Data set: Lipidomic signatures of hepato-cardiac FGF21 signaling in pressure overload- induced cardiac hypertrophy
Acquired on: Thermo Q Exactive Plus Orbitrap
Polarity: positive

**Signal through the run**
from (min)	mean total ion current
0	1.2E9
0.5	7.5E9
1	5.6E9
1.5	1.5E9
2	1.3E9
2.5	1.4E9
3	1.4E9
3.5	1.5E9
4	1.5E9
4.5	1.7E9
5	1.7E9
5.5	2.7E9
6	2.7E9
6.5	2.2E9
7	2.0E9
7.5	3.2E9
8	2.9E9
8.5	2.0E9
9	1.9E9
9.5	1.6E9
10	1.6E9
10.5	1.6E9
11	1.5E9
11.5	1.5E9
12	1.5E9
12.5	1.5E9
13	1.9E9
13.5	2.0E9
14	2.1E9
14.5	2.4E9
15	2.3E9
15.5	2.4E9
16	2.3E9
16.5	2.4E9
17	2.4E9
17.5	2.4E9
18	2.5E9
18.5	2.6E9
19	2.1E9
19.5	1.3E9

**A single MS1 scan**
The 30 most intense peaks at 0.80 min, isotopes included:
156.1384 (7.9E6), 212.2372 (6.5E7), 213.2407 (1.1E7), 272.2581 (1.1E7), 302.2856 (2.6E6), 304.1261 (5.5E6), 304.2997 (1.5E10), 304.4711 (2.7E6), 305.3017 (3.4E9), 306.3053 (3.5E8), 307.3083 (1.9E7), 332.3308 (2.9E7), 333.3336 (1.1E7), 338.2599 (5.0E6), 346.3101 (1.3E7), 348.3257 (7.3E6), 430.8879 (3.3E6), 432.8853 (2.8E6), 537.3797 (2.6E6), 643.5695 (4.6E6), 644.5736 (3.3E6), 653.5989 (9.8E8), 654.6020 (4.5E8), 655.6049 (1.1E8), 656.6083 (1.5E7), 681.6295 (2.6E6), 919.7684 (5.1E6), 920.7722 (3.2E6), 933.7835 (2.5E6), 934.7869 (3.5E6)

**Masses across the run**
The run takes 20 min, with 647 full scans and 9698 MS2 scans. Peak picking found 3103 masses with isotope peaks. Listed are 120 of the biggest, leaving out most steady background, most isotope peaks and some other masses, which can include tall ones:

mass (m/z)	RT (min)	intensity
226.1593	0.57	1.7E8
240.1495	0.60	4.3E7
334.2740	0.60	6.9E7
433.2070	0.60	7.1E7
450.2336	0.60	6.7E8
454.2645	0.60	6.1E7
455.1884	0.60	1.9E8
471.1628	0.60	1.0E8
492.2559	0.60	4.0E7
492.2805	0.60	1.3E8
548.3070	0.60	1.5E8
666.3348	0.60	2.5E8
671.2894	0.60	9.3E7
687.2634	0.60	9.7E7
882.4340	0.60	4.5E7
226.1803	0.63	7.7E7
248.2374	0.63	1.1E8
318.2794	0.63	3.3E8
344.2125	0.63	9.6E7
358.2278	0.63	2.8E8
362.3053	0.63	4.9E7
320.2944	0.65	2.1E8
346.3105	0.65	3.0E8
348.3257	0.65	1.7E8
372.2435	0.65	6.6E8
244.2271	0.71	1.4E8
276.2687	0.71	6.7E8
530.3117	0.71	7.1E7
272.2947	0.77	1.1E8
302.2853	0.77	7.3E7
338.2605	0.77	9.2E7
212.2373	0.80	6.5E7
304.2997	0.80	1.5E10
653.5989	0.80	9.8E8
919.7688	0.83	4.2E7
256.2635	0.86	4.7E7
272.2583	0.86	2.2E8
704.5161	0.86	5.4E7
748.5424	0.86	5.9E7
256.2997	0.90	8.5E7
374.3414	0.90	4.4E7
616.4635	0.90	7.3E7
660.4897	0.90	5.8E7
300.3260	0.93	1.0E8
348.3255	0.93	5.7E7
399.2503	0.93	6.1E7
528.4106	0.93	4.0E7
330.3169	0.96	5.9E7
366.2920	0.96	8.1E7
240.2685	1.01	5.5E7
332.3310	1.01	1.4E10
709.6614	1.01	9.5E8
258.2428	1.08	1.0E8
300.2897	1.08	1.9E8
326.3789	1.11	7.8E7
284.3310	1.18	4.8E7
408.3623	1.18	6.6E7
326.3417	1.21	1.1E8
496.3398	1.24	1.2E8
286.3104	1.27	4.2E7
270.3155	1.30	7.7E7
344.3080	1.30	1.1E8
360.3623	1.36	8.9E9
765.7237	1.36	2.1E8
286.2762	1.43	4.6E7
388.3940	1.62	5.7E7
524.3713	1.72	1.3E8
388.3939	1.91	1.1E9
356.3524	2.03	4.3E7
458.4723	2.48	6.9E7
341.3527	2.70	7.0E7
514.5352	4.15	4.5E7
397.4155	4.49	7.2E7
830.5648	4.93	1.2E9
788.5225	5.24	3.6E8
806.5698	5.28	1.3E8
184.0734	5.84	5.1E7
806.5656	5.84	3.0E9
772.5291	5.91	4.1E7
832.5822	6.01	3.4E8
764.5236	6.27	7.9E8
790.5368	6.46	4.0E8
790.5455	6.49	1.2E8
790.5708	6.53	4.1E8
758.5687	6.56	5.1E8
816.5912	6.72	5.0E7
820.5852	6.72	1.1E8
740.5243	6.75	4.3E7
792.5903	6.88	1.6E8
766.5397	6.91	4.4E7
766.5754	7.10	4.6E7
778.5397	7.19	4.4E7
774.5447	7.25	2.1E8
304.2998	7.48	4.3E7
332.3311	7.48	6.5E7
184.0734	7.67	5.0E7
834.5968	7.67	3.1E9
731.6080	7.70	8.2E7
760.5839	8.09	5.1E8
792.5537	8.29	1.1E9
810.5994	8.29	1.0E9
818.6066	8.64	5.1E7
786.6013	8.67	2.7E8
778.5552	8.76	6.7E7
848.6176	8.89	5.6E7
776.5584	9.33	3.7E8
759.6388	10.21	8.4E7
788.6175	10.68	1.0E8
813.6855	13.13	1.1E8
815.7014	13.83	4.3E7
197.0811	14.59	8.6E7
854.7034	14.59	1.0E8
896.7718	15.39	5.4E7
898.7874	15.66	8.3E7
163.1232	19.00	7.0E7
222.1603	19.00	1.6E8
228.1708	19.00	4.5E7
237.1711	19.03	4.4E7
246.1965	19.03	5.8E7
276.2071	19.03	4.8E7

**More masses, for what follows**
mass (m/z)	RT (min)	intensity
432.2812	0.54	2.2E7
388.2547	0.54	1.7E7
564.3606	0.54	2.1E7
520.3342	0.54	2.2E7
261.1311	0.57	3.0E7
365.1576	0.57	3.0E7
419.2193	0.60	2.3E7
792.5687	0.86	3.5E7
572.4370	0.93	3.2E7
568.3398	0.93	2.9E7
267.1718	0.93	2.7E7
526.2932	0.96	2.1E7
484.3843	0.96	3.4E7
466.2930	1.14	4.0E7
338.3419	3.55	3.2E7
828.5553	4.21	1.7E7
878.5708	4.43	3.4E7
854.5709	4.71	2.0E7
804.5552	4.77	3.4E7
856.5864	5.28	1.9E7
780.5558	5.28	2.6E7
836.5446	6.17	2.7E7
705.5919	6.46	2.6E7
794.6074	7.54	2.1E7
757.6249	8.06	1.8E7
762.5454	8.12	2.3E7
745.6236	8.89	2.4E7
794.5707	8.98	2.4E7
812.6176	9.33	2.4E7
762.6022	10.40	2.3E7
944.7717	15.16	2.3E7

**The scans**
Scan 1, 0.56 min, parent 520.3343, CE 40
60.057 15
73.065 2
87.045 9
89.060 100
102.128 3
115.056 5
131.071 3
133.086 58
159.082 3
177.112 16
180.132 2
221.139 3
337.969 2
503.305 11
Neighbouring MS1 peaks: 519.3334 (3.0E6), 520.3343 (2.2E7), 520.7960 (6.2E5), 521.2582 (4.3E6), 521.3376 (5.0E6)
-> Level 3: C22H46O12 | [M+NH4]+ | undecaethylene glycol or isomer | OCCOCCOCCOCCOCCOCCOCCOCCOCCOCCOCCO.
Annotated peaks: 73.065 = C4H9O+; 87.045 = C4H7O2+; 89.060 = C4H9O2+; 131.071 = C6H11O3+; 133.086 = C6H13O3+; 177.112 = C8H17O4+; 221.139 = C10H21O5+

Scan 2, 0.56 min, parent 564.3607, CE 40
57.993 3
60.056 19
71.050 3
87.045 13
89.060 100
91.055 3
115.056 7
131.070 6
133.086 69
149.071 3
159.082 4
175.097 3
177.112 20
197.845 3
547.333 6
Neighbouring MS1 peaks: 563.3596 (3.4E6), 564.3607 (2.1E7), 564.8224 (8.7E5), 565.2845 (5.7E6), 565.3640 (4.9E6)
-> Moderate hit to dodecaethylene glycol, OCCOCCOCCOCCOCCOCCOCCOCCOCCOCCOCCOCCO; C24H50O13 as [M+NH4]+. The formula is firmer than the structure.
Annotated peaks: 87.045 = C4H7O2+; 89.060 = C4H9O2+; 131.070 = C6H11O3+; 133.086 = C6H13O3+; 175.097 = C8H15O4+; 547.333 = C24H51O13+ (loss of NH3)

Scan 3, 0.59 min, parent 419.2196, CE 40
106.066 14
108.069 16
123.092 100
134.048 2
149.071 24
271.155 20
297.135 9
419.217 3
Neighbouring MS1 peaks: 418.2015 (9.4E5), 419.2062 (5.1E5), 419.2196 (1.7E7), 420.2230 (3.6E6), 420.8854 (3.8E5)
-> [M+H]+ of C23H26N6O2; a weak lead is Cc1ccc(NC(=O)NC(C)c2ccccn2)cc1NC(=O)NC(C)c1ccccn1 or something close to it. Likely class: Benzene and substituted derivatives.
Annotated peaks: 106.066 = C7H8N+; 108.069 = C6H8N2+•; 123.092 = C7H11N2+; 149.071 = C8H9N2O+; 297.135 = C16H17N4O2+; 419.217 = C23H27N6O2+ precursor

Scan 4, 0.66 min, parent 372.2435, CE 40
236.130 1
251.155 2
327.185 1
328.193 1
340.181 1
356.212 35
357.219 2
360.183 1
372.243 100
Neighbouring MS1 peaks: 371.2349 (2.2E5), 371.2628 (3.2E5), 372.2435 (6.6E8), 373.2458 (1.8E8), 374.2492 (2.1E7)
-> Gentian violet cation, C25H30N3, [M]+, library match (level 2). SMILES CN(C)c1ccc(C(=C2C=CC(=[N+](C)C)C=C2)c2ccc(N(C)C)cc2)cc1. Compound class: Benzene and substituted derivatives.
Annotated peaks: 251.155 = C17H19N2+; 356.212 = C24H26N3+ (loss of CH4); 372.243 = C25H30N3+ precursor

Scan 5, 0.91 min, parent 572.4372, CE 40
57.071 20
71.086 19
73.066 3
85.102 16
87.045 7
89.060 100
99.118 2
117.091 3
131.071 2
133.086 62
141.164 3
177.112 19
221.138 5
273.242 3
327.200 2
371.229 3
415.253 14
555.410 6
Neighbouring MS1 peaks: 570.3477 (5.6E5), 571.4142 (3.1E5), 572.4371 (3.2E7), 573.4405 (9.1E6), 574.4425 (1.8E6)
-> [M+NH4]+ of C28H58O10; a weak lead is CCCCCCCCCCOCCOCCOCCOCCOCCOCCOCCOCCOCCO or something close to it. Likely class: Organooxygen compounds.
Annotated peaks: 57.071 = C4H9+; 71.086 = C5H11+; 85.102 = C6H13+; 87.045 = C4H7O2+; 89.060 = C4H9O2+; 133.086 = C6H13O3+; 177.112 = C8H17O4+; 221.138 = C10H21O5+

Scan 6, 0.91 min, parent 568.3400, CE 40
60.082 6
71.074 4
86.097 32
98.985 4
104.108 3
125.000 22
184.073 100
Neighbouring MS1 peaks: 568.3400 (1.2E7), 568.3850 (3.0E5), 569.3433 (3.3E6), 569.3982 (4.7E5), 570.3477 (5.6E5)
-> Lipid: LPC 22:6 (C30H50NO7P, [M+H]+).
Annotated peaks: 60.082 = C3H10N+; 86.097 = C5H12N+; 125.000 = C2H6O4P+; 184.073 = C5H15NO4P+

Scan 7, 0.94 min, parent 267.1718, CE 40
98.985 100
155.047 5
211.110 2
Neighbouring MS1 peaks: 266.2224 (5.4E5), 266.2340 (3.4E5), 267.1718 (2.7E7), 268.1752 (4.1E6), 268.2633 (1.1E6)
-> C12H27O4P, seen as [M+H]+; assigned to Tributyl phosphate, CCCCOP(=O)(OCCCC)OCCCC.
Annotated peaks: 98.985 = H4O4P+; 155.047 = C4H12O4P+
Ranked candidates for C12H27O4P [M+H]+: Tributyl phosphate, CCCCOP(=O)(OCCCC)OCCCC 0.92; none of these 0.08

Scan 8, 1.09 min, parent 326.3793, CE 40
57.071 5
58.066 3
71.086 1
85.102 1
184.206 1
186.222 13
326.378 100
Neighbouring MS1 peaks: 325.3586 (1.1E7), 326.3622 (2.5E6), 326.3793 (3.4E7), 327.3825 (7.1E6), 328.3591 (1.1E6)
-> Level 2: Didecyl-dimethylammonium | C22H48N | [M]+ | CCCCCCCCCC[N+](C)(C)CCCCCCCCCC Branching and double-bond position are not determined by this spectrum. (Organic nitrogen compounds > Organonitrogen compounds).
Annotated peaks: 57.071 = C4H9+; 58.066 = C3H8N+; 71.086 = C5H11+; 186.222 = C12H28N+; 326.378 = C22H48N+ precursor

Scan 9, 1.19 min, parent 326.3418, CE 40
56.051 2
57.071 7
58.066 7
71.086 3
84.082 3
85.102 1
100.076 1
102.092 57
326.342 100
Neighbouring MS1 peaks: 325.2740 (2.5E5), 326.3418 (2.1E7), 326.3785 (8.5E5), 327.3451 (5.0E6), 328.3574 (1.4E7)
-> [M]+ of C21H44NO; a weak lead is 4-hexadecyl-4-methylmorpholin-4-ium, CCCCCCCCCCCCCCCC[N+]1(C)CCOCC1 or something close to it.
Annotated peaks: 57.071 = C4H9+; 58.066 = C3H8N+; 71.086 = C5H11+; 84.082 = C5H10N+; 102.092 = C5H12NO+; 326.342 = C21H44NO+ precursor

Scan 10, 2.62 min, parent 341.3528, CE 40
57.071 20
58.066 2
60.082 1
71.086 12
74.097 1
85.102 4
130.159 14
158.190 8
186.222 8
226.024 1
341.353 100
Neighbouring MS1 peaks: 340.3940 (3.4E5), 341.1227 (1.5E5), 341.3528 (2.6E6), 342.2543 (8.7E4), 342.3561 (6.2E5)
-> [M+H]+ of C21H44N2O; a weak lead is 1-dodecyl-3-octylurea, CCCCCCCCCCCCNC(=O)NCCCCCCCC or something close to it. Likely class: Organic carbonic acids and derivatives.
Annotated peaks: 57.071 = C4H9+; 58.066 = C3H8N+; 71.086 = C5H11+; 85.102 = C6H13+; 130.159 = C8H20N+; 158.190 = C10H24N+; 186.222 = C12H28N+; 341.353 = C21H45N2O+ precursor

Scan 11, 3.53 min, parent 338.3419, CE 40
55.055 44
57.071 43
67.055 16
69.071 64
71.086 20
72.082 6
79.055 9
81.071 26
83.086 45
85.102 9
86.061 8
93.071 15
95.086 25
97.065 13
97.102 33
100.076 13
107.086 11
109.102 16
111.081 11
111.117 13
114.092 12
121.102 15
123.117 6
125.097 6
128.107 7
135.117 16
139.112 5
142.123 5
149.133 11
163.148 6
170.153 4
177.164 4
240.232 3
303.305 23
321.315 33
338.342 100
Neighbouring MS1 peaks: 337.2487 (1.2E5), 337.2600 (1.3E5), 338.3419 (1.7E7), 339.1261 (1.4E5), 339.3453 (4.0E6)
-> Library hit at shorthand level: FA 22:1 amide | C22H43NO | [M+H]+. (fatty acid amide).
Annotated peaks: 55.055 = C4H7+; 57.071 = C4H9+; 67.055 = C5H7+; 69.071 = C5H9+; 71.086 = C5H11+; 79.055 = C6H7+; 81.071 = C6H9+; 83.086 = C6H11+; 85.102 = C6H13+; 86.061 = C4H8NO+; 93.071 = C7H9+; 95.086 = C7H11+; 97.065 = C6H9O+; 97.102 = C7H13+; 100.076 = C5H10NO+; 107.086 = C8H11+; 109.102 = C8H13+; 111.081 = C7H11O+; 111.117 = C8H15+; 114.092 = C6H12NO+; 121.102 = C9H13+; 123.117 = C9H15+; 125.097 = C8H13O+; 128.107 = C7H14NO+; 135.117 = C10H15+; 139.112 = C9H15O+; 142.123 = C8H16NO+; 149.133 = C11H17+; 163.148 = C12H19+; 177.164 = C13H21+; 321.315 = C22H41O+ (loss of NH3); 338.342 = C22H44NO+ precursor

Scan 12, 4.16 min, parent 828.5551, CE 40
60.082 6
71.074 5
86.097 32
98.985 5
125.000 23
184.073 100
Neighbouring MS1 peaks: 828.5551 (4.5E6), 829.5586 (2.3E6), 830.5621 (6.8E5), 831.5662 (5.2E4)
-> Fragments are those of a phosphatidylcholine. Mass fits PC 40:9, C48H78NO8P, as [M+H]+. Sum composition; the individual chains are not resolved.
Annotated peaks: 60.082 = C3H10N+; 86.097 = C5H12N+; 98.985 = H4O4P+; 125.000 = C2H6O4P+; 184.073 = C5H15NO4P+

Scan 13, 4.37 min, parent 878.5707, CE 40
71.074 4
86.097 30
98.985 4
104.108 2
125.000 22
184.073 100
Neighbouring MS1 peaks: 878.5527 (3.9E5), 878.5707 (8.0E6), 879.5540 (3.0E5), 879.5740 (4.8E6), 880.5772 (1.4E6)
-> Lipid: PC 44:12 (C52H80NO8P, [M+H]+).
Annotated peaks: 86.097 = C5H12N+; 98.985 = H4O4P+; 125.000 = C2H6O4P+; 184.073 = C5H15NO4P+

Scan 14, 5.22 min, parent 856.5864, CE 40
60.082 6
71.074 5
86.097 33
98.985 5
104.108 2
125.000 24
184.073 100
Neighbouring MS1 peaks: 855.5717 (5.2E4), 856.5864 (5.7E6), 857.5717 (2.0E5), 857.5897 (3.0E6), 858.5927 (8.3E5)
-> [M+H]+ of PC 42:9, C50H82NO8P (rule-based lipid annotation).
Annotated peaks: 60.082 = C3H10N+; 86.097 = C5H12N+; 98.985 = H4O4P+; 125.000 = C2H6O4P+; 184.073 = C5H15NO4P+

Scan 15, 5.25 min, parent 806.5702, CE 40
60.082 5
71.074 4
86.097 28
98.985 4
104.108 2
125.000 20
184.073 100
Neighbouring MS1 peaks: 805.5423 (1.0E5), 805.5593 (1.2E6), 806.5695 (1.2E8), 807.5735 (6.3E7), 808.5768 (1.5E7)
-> [M+H]+ of PC 38:6, C46H80NO8P (rule-based lipid annotation).
Annotated peaks: 60.082 = C3H10N+; 86.097 = C5H12N+; 125.000 = C2H6O4P+; 184.073 = C5H15NO4P+

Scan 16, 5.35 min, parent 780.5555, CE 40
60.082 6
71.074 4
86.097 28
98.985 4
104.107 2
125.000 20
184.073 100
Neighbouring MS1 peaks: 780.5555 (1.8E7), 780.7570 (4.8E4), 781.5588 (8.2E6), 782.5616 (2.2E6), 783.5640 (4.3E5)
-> Level 3: PC 36:5 | C44H78NO8P | [M+H]+.
Annotated peaks: 60.082 = C3H10N+; 86.097 = C5H12N+; 125.000 = C2H6O4P+; 184.073 = C5H15NO4P+

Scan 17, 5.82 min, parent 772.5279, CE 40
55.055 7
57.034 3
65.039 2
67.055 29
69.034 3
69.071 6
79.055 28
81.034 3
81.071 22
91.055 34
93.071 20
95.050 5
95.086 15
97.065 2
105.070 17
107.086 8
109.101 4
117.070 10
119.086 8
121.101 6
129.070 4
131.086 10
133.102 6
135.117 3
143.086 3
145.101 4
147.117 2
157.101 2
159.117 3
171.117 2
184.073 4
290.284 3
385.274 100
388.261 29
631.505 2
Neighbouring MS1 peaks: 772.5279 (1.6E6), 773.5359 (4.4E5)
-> [M+H]+ of C45H74NO7P. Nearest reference: PE O-40:9; the fit is partial. Class: ether phosphatidylethanolamine.
Annotated peaks: 79.055 = C6H7+; 81.071 = C6H9+; 91.055 = C7H7+; 93.071 = C7H9+; 95.086 = C7H11+; 105.070 = C8H9+; 107.086 = C8H11+; 109.101 = C8H13+; 117.070 = C9H9+; 119.086 = C9H11+; 121.101 = C9H13+; 131.086 = C10H11+; 133.102 = C10H13+; 143.086 = C11H11+; 147.117 = C11H15+; 157.101 = C12H13+; 159.117 = C12H15+

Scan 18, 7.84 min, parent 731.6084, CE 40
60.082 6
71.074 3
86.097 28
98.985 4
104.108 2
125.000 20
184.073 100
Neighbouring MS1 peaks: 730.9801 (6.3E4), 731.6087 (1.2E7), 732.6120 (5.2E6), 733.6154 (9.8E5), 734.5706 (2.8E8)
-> Fragments are those of a sphingomyelin. Mass fits SM 36:1;O2, C41H83N2O6P, as [M+H]+.
Annotated peaks: 60.082 = C3H10N+; 86.097 = C5H12N+; 125.000 = C2H6O4P+; 184.073 = C5H15NO4P+

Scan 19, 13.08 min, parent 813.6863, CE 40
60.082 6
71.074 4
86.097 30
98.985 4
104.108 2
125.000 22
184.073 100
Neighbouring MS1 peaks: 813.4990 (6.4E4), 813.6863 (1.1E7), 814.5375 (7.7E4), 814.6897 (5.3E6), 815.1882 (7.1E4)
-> [M+H]+ of SM 42:2;O2, C47H93N2O6P (rule-based lipid annotation).
Annotated peaks: 60.082 = C3H10N+; 86.097 = C5H12N+; 125.000 = C2H6O4P+; 184.073 = C5H15NO4P+

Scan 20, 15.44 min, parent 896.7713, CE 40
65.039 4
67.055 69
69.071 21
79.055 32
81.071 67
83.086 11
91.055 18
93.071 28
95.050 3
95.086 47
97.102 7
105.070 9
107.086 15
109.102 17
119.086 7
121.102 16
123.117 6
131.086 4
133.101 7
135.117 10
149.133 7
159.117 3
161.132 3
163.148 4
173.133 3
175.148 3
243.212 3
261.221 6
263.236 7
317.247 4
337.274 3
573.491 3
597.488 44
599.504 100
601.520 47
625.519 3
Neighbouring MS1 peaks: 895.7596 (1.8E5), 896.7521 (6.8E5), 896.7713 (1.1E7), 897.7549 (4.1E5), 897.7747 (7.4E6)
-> Lipid: TG 54:6 (C57H98O6, [M+NH4]+).
Annotated peaks: 65.039 = C5H5+; 67.055 = C5H7+; 69.071 = C5H9+; 79.055 = C6H7+; 81.071 = C6H9+; 83.086 = C6H11+; 91.055 = C7H7+; 93.071 = C7H9+; 95.086 = C7H11+; 97.102 = C7H13+; 105.070 = C8H9+; 107.086 = C8H11+; 109.102 = C8H13+; 119.086 = C9H11+; 121.102 = C9H13+; 123.117 = C9H15+; 131.086 = C10H11+; 133.101 = C10H13+; 135.117 = C10H15+; 149.133 = C11H17+; 597.488 = C39H65O4+; 599.504 = C39H67O4+; 601.520 = C39H69O4+

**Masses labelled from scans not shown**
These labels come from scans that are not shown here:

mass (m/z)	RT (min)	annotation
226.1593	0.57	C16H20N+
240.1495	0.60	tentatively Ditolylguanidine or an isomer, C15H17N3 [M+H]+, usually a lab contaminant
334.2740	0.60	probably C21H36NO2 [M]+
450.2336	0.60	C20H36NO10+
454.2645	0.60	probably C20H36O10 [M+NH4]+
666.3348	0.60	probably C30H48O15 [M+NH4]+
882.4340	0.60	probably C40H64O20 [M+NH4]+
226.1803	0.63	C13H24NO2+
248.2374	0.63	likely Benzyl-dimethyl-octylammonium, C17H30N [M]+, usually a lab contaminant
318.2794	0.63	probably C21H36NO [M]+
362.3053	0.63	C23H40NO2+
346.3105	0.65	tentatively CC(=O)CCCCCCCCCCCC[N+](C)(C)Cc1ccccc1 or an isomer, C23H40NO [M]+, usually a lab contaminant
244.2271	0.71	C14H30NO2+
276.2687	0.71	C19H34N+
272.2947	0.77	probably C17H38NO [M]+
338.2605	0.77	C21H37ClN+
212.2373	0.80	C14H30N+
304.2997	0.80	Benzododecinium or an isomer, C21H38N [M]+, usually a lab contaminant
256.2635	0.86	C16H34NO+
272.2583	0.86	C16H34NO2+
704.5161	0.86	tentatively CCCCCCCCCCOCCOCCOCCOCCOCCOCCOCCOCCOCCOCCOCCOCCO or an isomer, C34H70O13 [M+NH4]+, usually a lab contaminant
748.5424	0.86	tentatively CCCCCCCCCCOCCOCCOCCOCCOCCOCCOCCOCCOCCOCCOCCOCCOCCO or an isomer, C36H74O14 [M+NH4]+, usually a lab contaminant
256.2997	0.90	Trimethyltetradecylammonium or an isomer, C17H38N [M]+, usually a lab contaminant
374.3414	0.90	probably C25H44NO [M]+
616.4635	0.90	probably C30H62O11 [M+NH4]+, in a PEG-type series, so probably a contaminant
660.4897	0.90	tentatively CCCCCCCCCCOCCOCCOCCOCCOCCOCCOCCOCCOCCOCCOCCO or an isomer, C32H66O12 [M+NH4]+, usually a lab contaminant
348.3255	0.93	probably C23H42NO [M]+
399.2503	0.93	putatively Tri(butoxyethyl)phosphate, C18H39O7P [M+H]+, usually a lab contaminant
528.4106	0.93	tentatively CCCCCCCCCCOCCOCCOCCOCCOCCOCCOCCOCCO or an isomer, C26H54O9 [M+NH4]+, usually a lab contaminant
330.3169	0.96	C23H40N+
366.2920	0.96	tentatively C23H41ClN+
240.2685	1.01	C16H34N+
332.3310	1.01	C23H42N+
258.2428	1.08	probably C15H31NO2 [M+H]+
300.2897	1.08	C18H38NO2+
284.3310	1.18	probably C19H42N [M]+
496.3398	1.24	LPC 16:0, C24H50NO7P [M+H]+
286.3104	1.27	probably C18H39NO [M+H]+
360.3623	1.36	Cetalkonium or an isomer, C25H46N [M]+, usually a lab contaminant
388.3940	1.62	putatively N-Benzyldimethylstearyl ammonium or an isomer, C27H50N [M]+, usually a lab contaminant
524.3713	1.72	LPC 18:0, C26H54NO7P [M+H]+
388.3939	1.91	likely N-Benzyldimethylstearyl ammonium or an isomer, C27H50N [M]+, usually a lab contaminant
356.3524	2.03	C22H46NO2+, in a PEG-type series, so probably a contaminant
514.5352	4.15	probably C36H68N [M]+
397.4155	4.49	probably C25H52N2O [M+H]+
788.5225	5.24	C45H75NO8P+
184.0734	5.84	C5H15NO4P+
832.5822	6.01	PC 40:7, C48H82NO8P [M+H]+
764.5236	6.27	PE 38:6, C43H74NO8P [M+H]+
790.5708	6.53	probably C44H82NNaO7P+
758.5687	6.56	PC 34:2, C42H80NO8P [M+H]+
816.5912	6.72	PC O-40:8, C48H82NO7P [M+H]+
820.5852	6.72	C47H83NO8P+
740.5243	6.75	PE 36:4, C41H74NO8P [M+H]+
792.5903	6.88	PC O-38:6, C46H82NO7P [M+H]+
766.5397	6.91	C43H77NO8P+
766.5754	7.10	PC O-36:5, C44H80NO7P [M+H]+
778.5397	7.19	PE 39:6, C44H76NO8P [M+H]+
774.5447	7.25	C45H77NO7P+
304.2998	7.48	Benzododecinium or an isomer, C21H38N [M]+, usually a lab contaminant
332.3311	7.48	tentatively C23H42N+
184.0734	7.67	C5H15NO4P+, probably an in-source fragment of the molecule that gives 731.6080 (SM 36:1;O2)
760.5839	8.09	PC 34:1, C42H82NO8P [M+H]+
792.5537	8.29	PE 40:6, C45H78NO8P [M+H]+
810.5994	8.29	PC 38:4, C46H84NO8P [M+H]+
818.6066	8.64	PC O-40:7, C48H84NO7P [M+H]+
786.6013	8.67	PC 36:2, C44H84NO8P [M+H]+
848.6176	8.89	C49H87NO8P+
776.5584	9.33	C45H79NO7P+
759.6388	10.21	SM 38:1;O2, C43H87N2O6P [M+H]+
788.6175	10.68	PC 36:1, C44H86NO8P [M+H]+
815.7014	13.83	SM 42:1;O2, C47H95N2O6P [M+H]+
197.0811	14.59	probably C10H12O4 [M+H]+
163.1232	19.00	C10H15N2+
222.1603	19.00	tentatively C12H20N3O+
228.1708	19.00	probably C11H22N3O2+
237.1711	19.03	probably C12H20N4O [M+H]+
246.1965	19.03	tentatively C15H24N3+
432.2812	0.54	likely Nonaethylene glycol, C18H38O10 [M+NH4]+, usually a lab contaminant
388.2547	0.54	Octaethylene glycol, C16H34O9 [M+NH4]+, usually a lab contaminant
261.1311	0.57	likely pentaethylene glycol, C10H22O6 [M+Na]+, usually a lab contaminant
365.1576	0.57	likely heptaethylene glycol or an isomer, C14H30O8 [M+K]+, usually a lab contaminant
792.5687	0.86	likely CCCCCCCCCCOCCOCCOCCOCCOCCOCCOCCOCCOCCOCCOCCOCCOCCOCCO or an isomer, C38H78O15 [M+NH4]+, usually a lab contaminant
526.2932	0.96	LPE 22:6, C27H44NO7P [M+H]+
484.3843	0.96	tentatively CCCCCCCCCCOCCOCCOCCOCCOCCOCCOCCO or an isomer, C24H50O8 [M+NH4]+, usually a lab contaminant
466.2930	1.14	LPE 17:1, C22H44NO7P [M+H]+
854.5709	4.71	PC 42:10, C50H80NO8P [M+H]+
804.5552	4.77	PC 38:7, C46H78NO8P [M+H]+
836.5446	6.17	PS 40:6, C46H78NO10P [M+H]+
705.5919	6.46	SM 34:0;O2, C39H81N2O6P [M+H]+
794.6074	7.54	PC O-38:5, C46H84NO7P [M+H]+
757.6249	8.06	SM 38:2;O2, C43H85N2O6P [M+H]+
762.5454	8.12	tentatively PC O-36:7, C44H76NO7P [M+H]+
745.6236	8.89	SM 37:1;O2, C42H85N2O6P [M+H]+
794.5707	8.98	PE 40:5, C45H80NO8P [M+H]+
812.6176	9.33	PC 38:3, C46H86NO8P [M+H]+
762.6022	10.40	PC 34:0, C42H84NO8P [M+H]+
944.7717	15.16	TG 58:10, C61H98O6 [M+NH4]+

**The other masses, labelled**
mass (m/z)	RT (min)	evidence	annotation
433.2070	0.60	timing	probably [M+H]+ of the molecule that gives 450.2336 (C20H32O10)
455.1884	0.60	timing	probably [M+Na]+ of the molecule that gives 450.2336 (C20H32O10)
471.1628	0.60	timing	probably [M+K]+ of the molecule that gives 450.2336 (C20H32O10)
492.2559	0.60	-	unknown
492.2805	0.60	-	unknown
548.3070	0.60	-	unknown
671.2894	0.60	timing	probably [M+Na]+ of the molecule that gives 666.3348 (C30H48O15)
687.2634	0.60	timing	probably [M+K]+ of the molecule that gives 666.3348 (C30H48O15)
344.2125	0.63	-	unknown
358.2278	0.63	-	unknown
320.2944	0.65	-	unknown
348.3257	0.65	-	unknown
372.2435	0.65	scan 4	putatively Gentian violet cation, C25H30N3 [M]+, usually a lab contaminant
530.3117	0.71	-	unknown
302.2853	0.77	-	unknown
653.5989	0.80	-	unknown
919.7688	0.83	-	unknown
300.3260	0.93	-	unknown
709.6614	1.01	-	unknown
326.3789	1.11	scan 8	putatively Didecyl-dimethylammonium or an isomer, C22H48N [M]+, usually a lab contaminant
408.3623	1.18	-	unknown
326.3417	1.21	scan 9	tentatively 4-hexadecyl-4-methylmorpholin-4-ium or an isomer, C21H44NO [M]+, usually a lab contaminant
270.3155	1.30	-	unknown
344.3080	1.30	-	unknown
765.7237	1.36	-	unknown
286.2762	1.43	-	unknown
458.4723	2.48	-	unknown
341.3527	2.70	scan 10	tentatively 1-dodecyl-3-octylurea or an isomer, C21H44N2O [M+H]+, usually a lab contaminant
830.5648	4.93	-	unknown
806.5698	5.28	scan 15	PC 38:6, C46H80NO8P [M+H]+
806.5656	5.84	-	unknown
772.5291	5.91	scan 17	tentatively PE O-40:9 or an isomer, C45H74NO7P [M+H]+
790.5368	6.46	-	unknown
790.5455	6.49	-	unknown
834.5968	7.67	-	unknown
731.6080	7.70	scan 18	SM 36:1;O2, C41H83N2O6P [M+H]+
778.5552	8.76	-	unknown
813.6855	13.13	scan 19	SM 42:2;O2, C47H93N2O6P [M+H]+
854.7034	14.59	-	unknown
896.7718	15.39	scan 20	TG 54:6, C57H98O6 [M+NH4]+
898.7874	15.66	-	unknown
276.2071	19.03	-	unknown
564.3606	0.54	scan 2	tentatively dodecaethylene glycol or an isomer, C24H50O13 [M+NH4]+, usually a lab contaminant
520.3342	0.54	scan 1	tentatively undecaethylene glycol or an isomer, C22H46O12 [M+NH4]+, usually a lab contaminant
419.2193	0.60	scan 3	tentatively Cc1ccc(NC(=O)NC(C)c2ccccn2)cc1NC(=O)NC(C)c1ccccn1 or an isomer, C23H26N6O2 [M+H]+
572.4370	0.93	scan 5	tentatively CCCCCCCCCCOCCOCCOCCOCCOCCOCCOCCOCCOCCO or an isomer, C28H58O10 [M+NH4]+, usually a lab contaminant
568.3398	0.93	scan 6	LPC 22:6, C30H50NO7P [M+H]+
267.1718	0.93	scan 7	Tributyl phosphate, C12H27O4P [M+H]+, usually a lab contaminant
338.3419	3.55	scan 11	putatively FA 22:1 amide, C22H43NO [M+H]+, usually a lab contaminant
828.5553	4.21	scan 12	PC 40:9, C48H78NO8P [M+H]+
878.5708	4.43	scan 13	PC 44:12, C52H80NO8P [M+H]+
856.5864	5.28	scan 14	PC 42:9, C50H82NO8P [M+H]+
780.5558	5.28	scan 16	PC 36:5, C44H78NO8P [M+H]+

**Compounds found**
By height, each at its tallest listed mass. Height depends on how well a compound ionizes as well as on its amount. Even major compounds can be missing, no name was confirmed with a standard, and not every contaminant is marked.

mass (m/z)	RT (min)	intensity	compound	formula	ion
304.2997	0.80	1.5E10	Benzododecinium or an isomer, usually a lab contaminant	C21H38N	[M]+
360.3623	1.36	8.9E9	Cetalkonium or an isomer, usually a lab contaminant	C25H46N	[M]+
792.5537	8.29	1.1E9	PE 40:6	C45H78NO8P	[M+H]+
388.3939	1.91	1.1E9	likely N-Benzyldimethylstearyl ammonium or an isomer, usually a lab contaminant	C27H50N	[M]+
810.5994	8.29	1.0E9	PC 38:4	C46H84NO8P	[M+H]+
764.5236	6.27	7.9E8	PE 38:6	C43H74NO8P	[M+H]+
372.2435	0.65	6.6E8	putatively Gentian violet cation, usually a lab contaminant	C25H30N3	[M]+
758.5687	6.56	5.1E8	PC 34:2	C42H80NO8P	[M+H]+
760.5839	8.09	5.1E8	PC 34:1	C42H82NO8P	[M+H]+
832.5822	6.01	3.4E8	PC 40:7	C48H82NO8P	[M+H]+
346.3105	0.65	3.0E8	tentatively CC(=O)CCCCCCCCCCCC[N+](C)(C)Cc1ccccc1 or an isomer, usually a lab contaminant	C23H40NO	[M]+
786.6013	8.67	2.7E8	PC 36:2	C44H84NO8P	[M+H]+
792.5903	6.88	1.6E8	PC O-38:6	C46H82NO7P	[M+H]+
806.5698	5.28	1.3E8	PC 38:6	C46H80NO8P	[M+H]+
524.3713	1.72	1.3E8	LPC 18:0	C26H54NO7P	[M+H]+
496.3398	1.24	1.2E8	LPC 16:0	C24H50NO7P	[M+H]+
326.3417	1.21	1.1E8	tentatively 4-hexadecyl-4-methylmorpholin-4-ium or an isomer, usually a lab contaminant	C21H44NO	[M]+
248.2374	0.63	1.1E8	likely Benzyl-dimethyl-octylammonium, usually a lab contaminant	C17H30N	[M]+
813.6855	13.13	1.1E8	SM 42:2;O2	C47H93N2O6P	[M+H]+
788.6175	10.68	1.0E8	PC 36:1	C44H86NO8P	[M+H]+
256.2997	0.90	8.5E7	Trimethyltetradecylammonium or an isomer, usually a lab contaminant	C17H38N	[M]+
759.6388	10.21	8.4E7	SM 38:1;O2	C43H87N2O6P	[M+H]+
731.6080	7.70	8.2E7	SM 36:1;O2	C41H83N2O6P	[M+H]+
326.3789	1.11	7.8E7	putatively Didecyl-dimethylammonium or an isomer, usually a lab contaminant	C22H48N	[M]+
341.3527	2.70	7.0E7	tentatively 1-dodecyl-3-octylurea or an isomer, usually a lab contaminant	C21H44N2O	[M+H]+
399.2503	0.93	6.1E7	putatively Tri(butoxyethyl)phosphate, usually a lab contaminant	C18H39O7P	[M+H]+
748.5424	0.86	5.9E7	tentatively CCCCCCCCCCOCCOCCOCCOCCOCCOCCOCCOCCOCCOCCOCCOCCOCCO or an isomer, usually a lab contaminant	C36H74O14	[M+NH4]+
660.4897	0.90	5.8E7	tentatively CCCCCCCCCCOCCOCCOCCOCCOCCOCCOCCOCCOCCOCCOCCO or an isomer, usually a lab contaminant	C32H66O12	[M+NH4]+
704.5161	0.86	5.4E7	tentatively CCCCCCCCCCOCCOCCOCCOCCOCCOCCOCCOCCOCCOCCOCCOCCO or an isomer, usually a lab contaminant	C34H70O13	[M+NH4]+
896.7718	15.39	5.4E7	TG 54:6	C57H98O6	[M+NH4]+
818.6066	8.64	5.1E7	PC O-40:7	C48H84NO7P	[M+H]+
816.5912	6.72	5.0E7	PC O-40:8	C48H82NO7P	[M+H]+
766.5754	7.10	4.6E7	PC O-36:5	C44H80NO7P	[M+H]+
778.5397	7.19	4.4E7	PE 39:6	C44H76NO8P	[M+H]+
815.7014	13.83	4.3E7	SM 42:1;O2	C47H95N2O6P	[M+H]+
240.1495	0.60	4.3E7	tentatively Ditolylguanidine or an isomer, usually a lab contaminant	C15H17N3	[M+H]+
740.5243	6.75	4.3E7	PE 36:4	C41H74NO8P	[M+H]+
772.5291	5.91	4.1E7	tentatively PE O-40:9 or an isomer	C45H74NO7P	[M+H]+
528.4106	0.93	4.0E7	tentatively CCCCCCCCCCOCCOCCOCCOCCOCCOCCOCCOCCO or an isomer, usually a lab contaminant	C26H54O9	[M+NH4]+
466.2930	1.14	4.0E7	LPE 17:1	C22H44NO7P	[M+H]+
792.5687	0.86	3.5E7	likely CCCCCCCCCCOCCOCCOCCOCCOCCOCCOCCOCCOCCOCCOCCOCCOCCOCCO or an isomer, usually a lab contaminant	C38H78O15	[M+NH4]+
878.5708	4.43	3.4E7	PC 44:12	C52H80NO8P	[M+H]+
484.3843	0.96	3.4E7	tentatively CCCCCCCCCCOCCOCCOCCOCCOCCOCCOCCO or an isomer, usually a lab contaminant	C24H50O8	[M+NH4]+
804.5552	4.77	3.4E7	PC 38:7	C46H78NO8P	[M+H]+
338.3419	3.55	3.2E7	putatively FA 22:1 amide, usually a lab contaminant	C22H43NO	[M+H]+
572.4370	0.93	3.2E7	tentatively CCCCCCCCCCOCCOCCOCCOCCOCCOCCOCCOCCOCCO or an isomer, usually a lab contaminant	C28H58O10	[M+NH4]+
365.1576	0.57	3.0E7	likely heptaethylene glycol or an isomer, usually a lab contaminant	C14H30O8	[M+K]+
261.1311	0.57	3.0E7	likely pentaethylene glycol, usually a lab contaminant	C10H22O6	[M+Na]+
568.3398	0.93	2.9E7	LPC 22:6	C30H50NO7P	[M+H]+
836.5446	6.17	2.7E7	PS 40:6	C46H78NO10P	[M+H]+
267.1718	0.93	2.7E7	Tributyl phosphate, usually a lab contaminant	C12H27O4P	[M+H]+
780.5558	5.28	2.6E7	PC 36:5	C44H78NO8P	[M+H]+
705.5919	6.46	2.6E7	SM 34:0;O2	C39H81N2O6P	[M+H]+
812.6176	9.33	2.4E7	PC 38:3	C46H86NO8P	[M+H]+
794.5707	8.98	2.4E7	PE 40:5	C45H80NO8P	[M+H]+
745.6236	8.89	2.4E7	SM 37:1;O2	C42H85N2O6P	[M+H]+
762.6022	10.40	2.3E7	PC 34:0	C42H84NO8P	[M+H]+
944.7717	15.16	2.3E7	TG 58:10	C61H98O6	[M+NH4]+
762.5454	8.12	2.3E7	tentatively PC O-36:7	C44H76NO7P	[M+H]+
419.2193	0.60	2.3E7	tentatively Cc1ccc(NC(=O)NC(C)c2ccccn2)cc1NC(=O)NC(C)c1ccccn1 or an isomer	C23H26N6O2	[M+H]+
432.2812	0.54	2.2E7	likely Nonaethylene glycol, usually a lab contaminant	C18H38O10	[M+NH4]+
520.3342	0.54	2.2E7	tentatively undecaethylene glycol or an isomer, usually a lab contaminant	C22H46O12	[M+NH4]+
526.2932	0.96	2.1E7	LPE 22:6	C27H44NO7P	[M+H]+
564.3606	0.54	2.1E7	tentatively dodecaethylene glycol or an isomer, usually a lab contaminant	C24H50O13	[M+NH4]+
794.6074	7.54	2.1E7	PC O-38:5	C46H84NO7P	[M+H]+
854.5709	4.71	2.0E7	PC 42:10	C50H80NO8P	[M+H]+
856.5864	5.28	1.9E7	PC 42:9	C50H82NO8P	[M+H]+
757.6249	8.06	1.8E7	SM 38:2;O2	C43H85N2O6P	[M+H]+
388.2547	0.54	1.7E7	Octaethylene glycol, usually a lab contaminant	C16H34O9	[M+NH4]+
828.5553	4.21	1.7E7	PC 40:9	C48H78NO8P	[M+H]+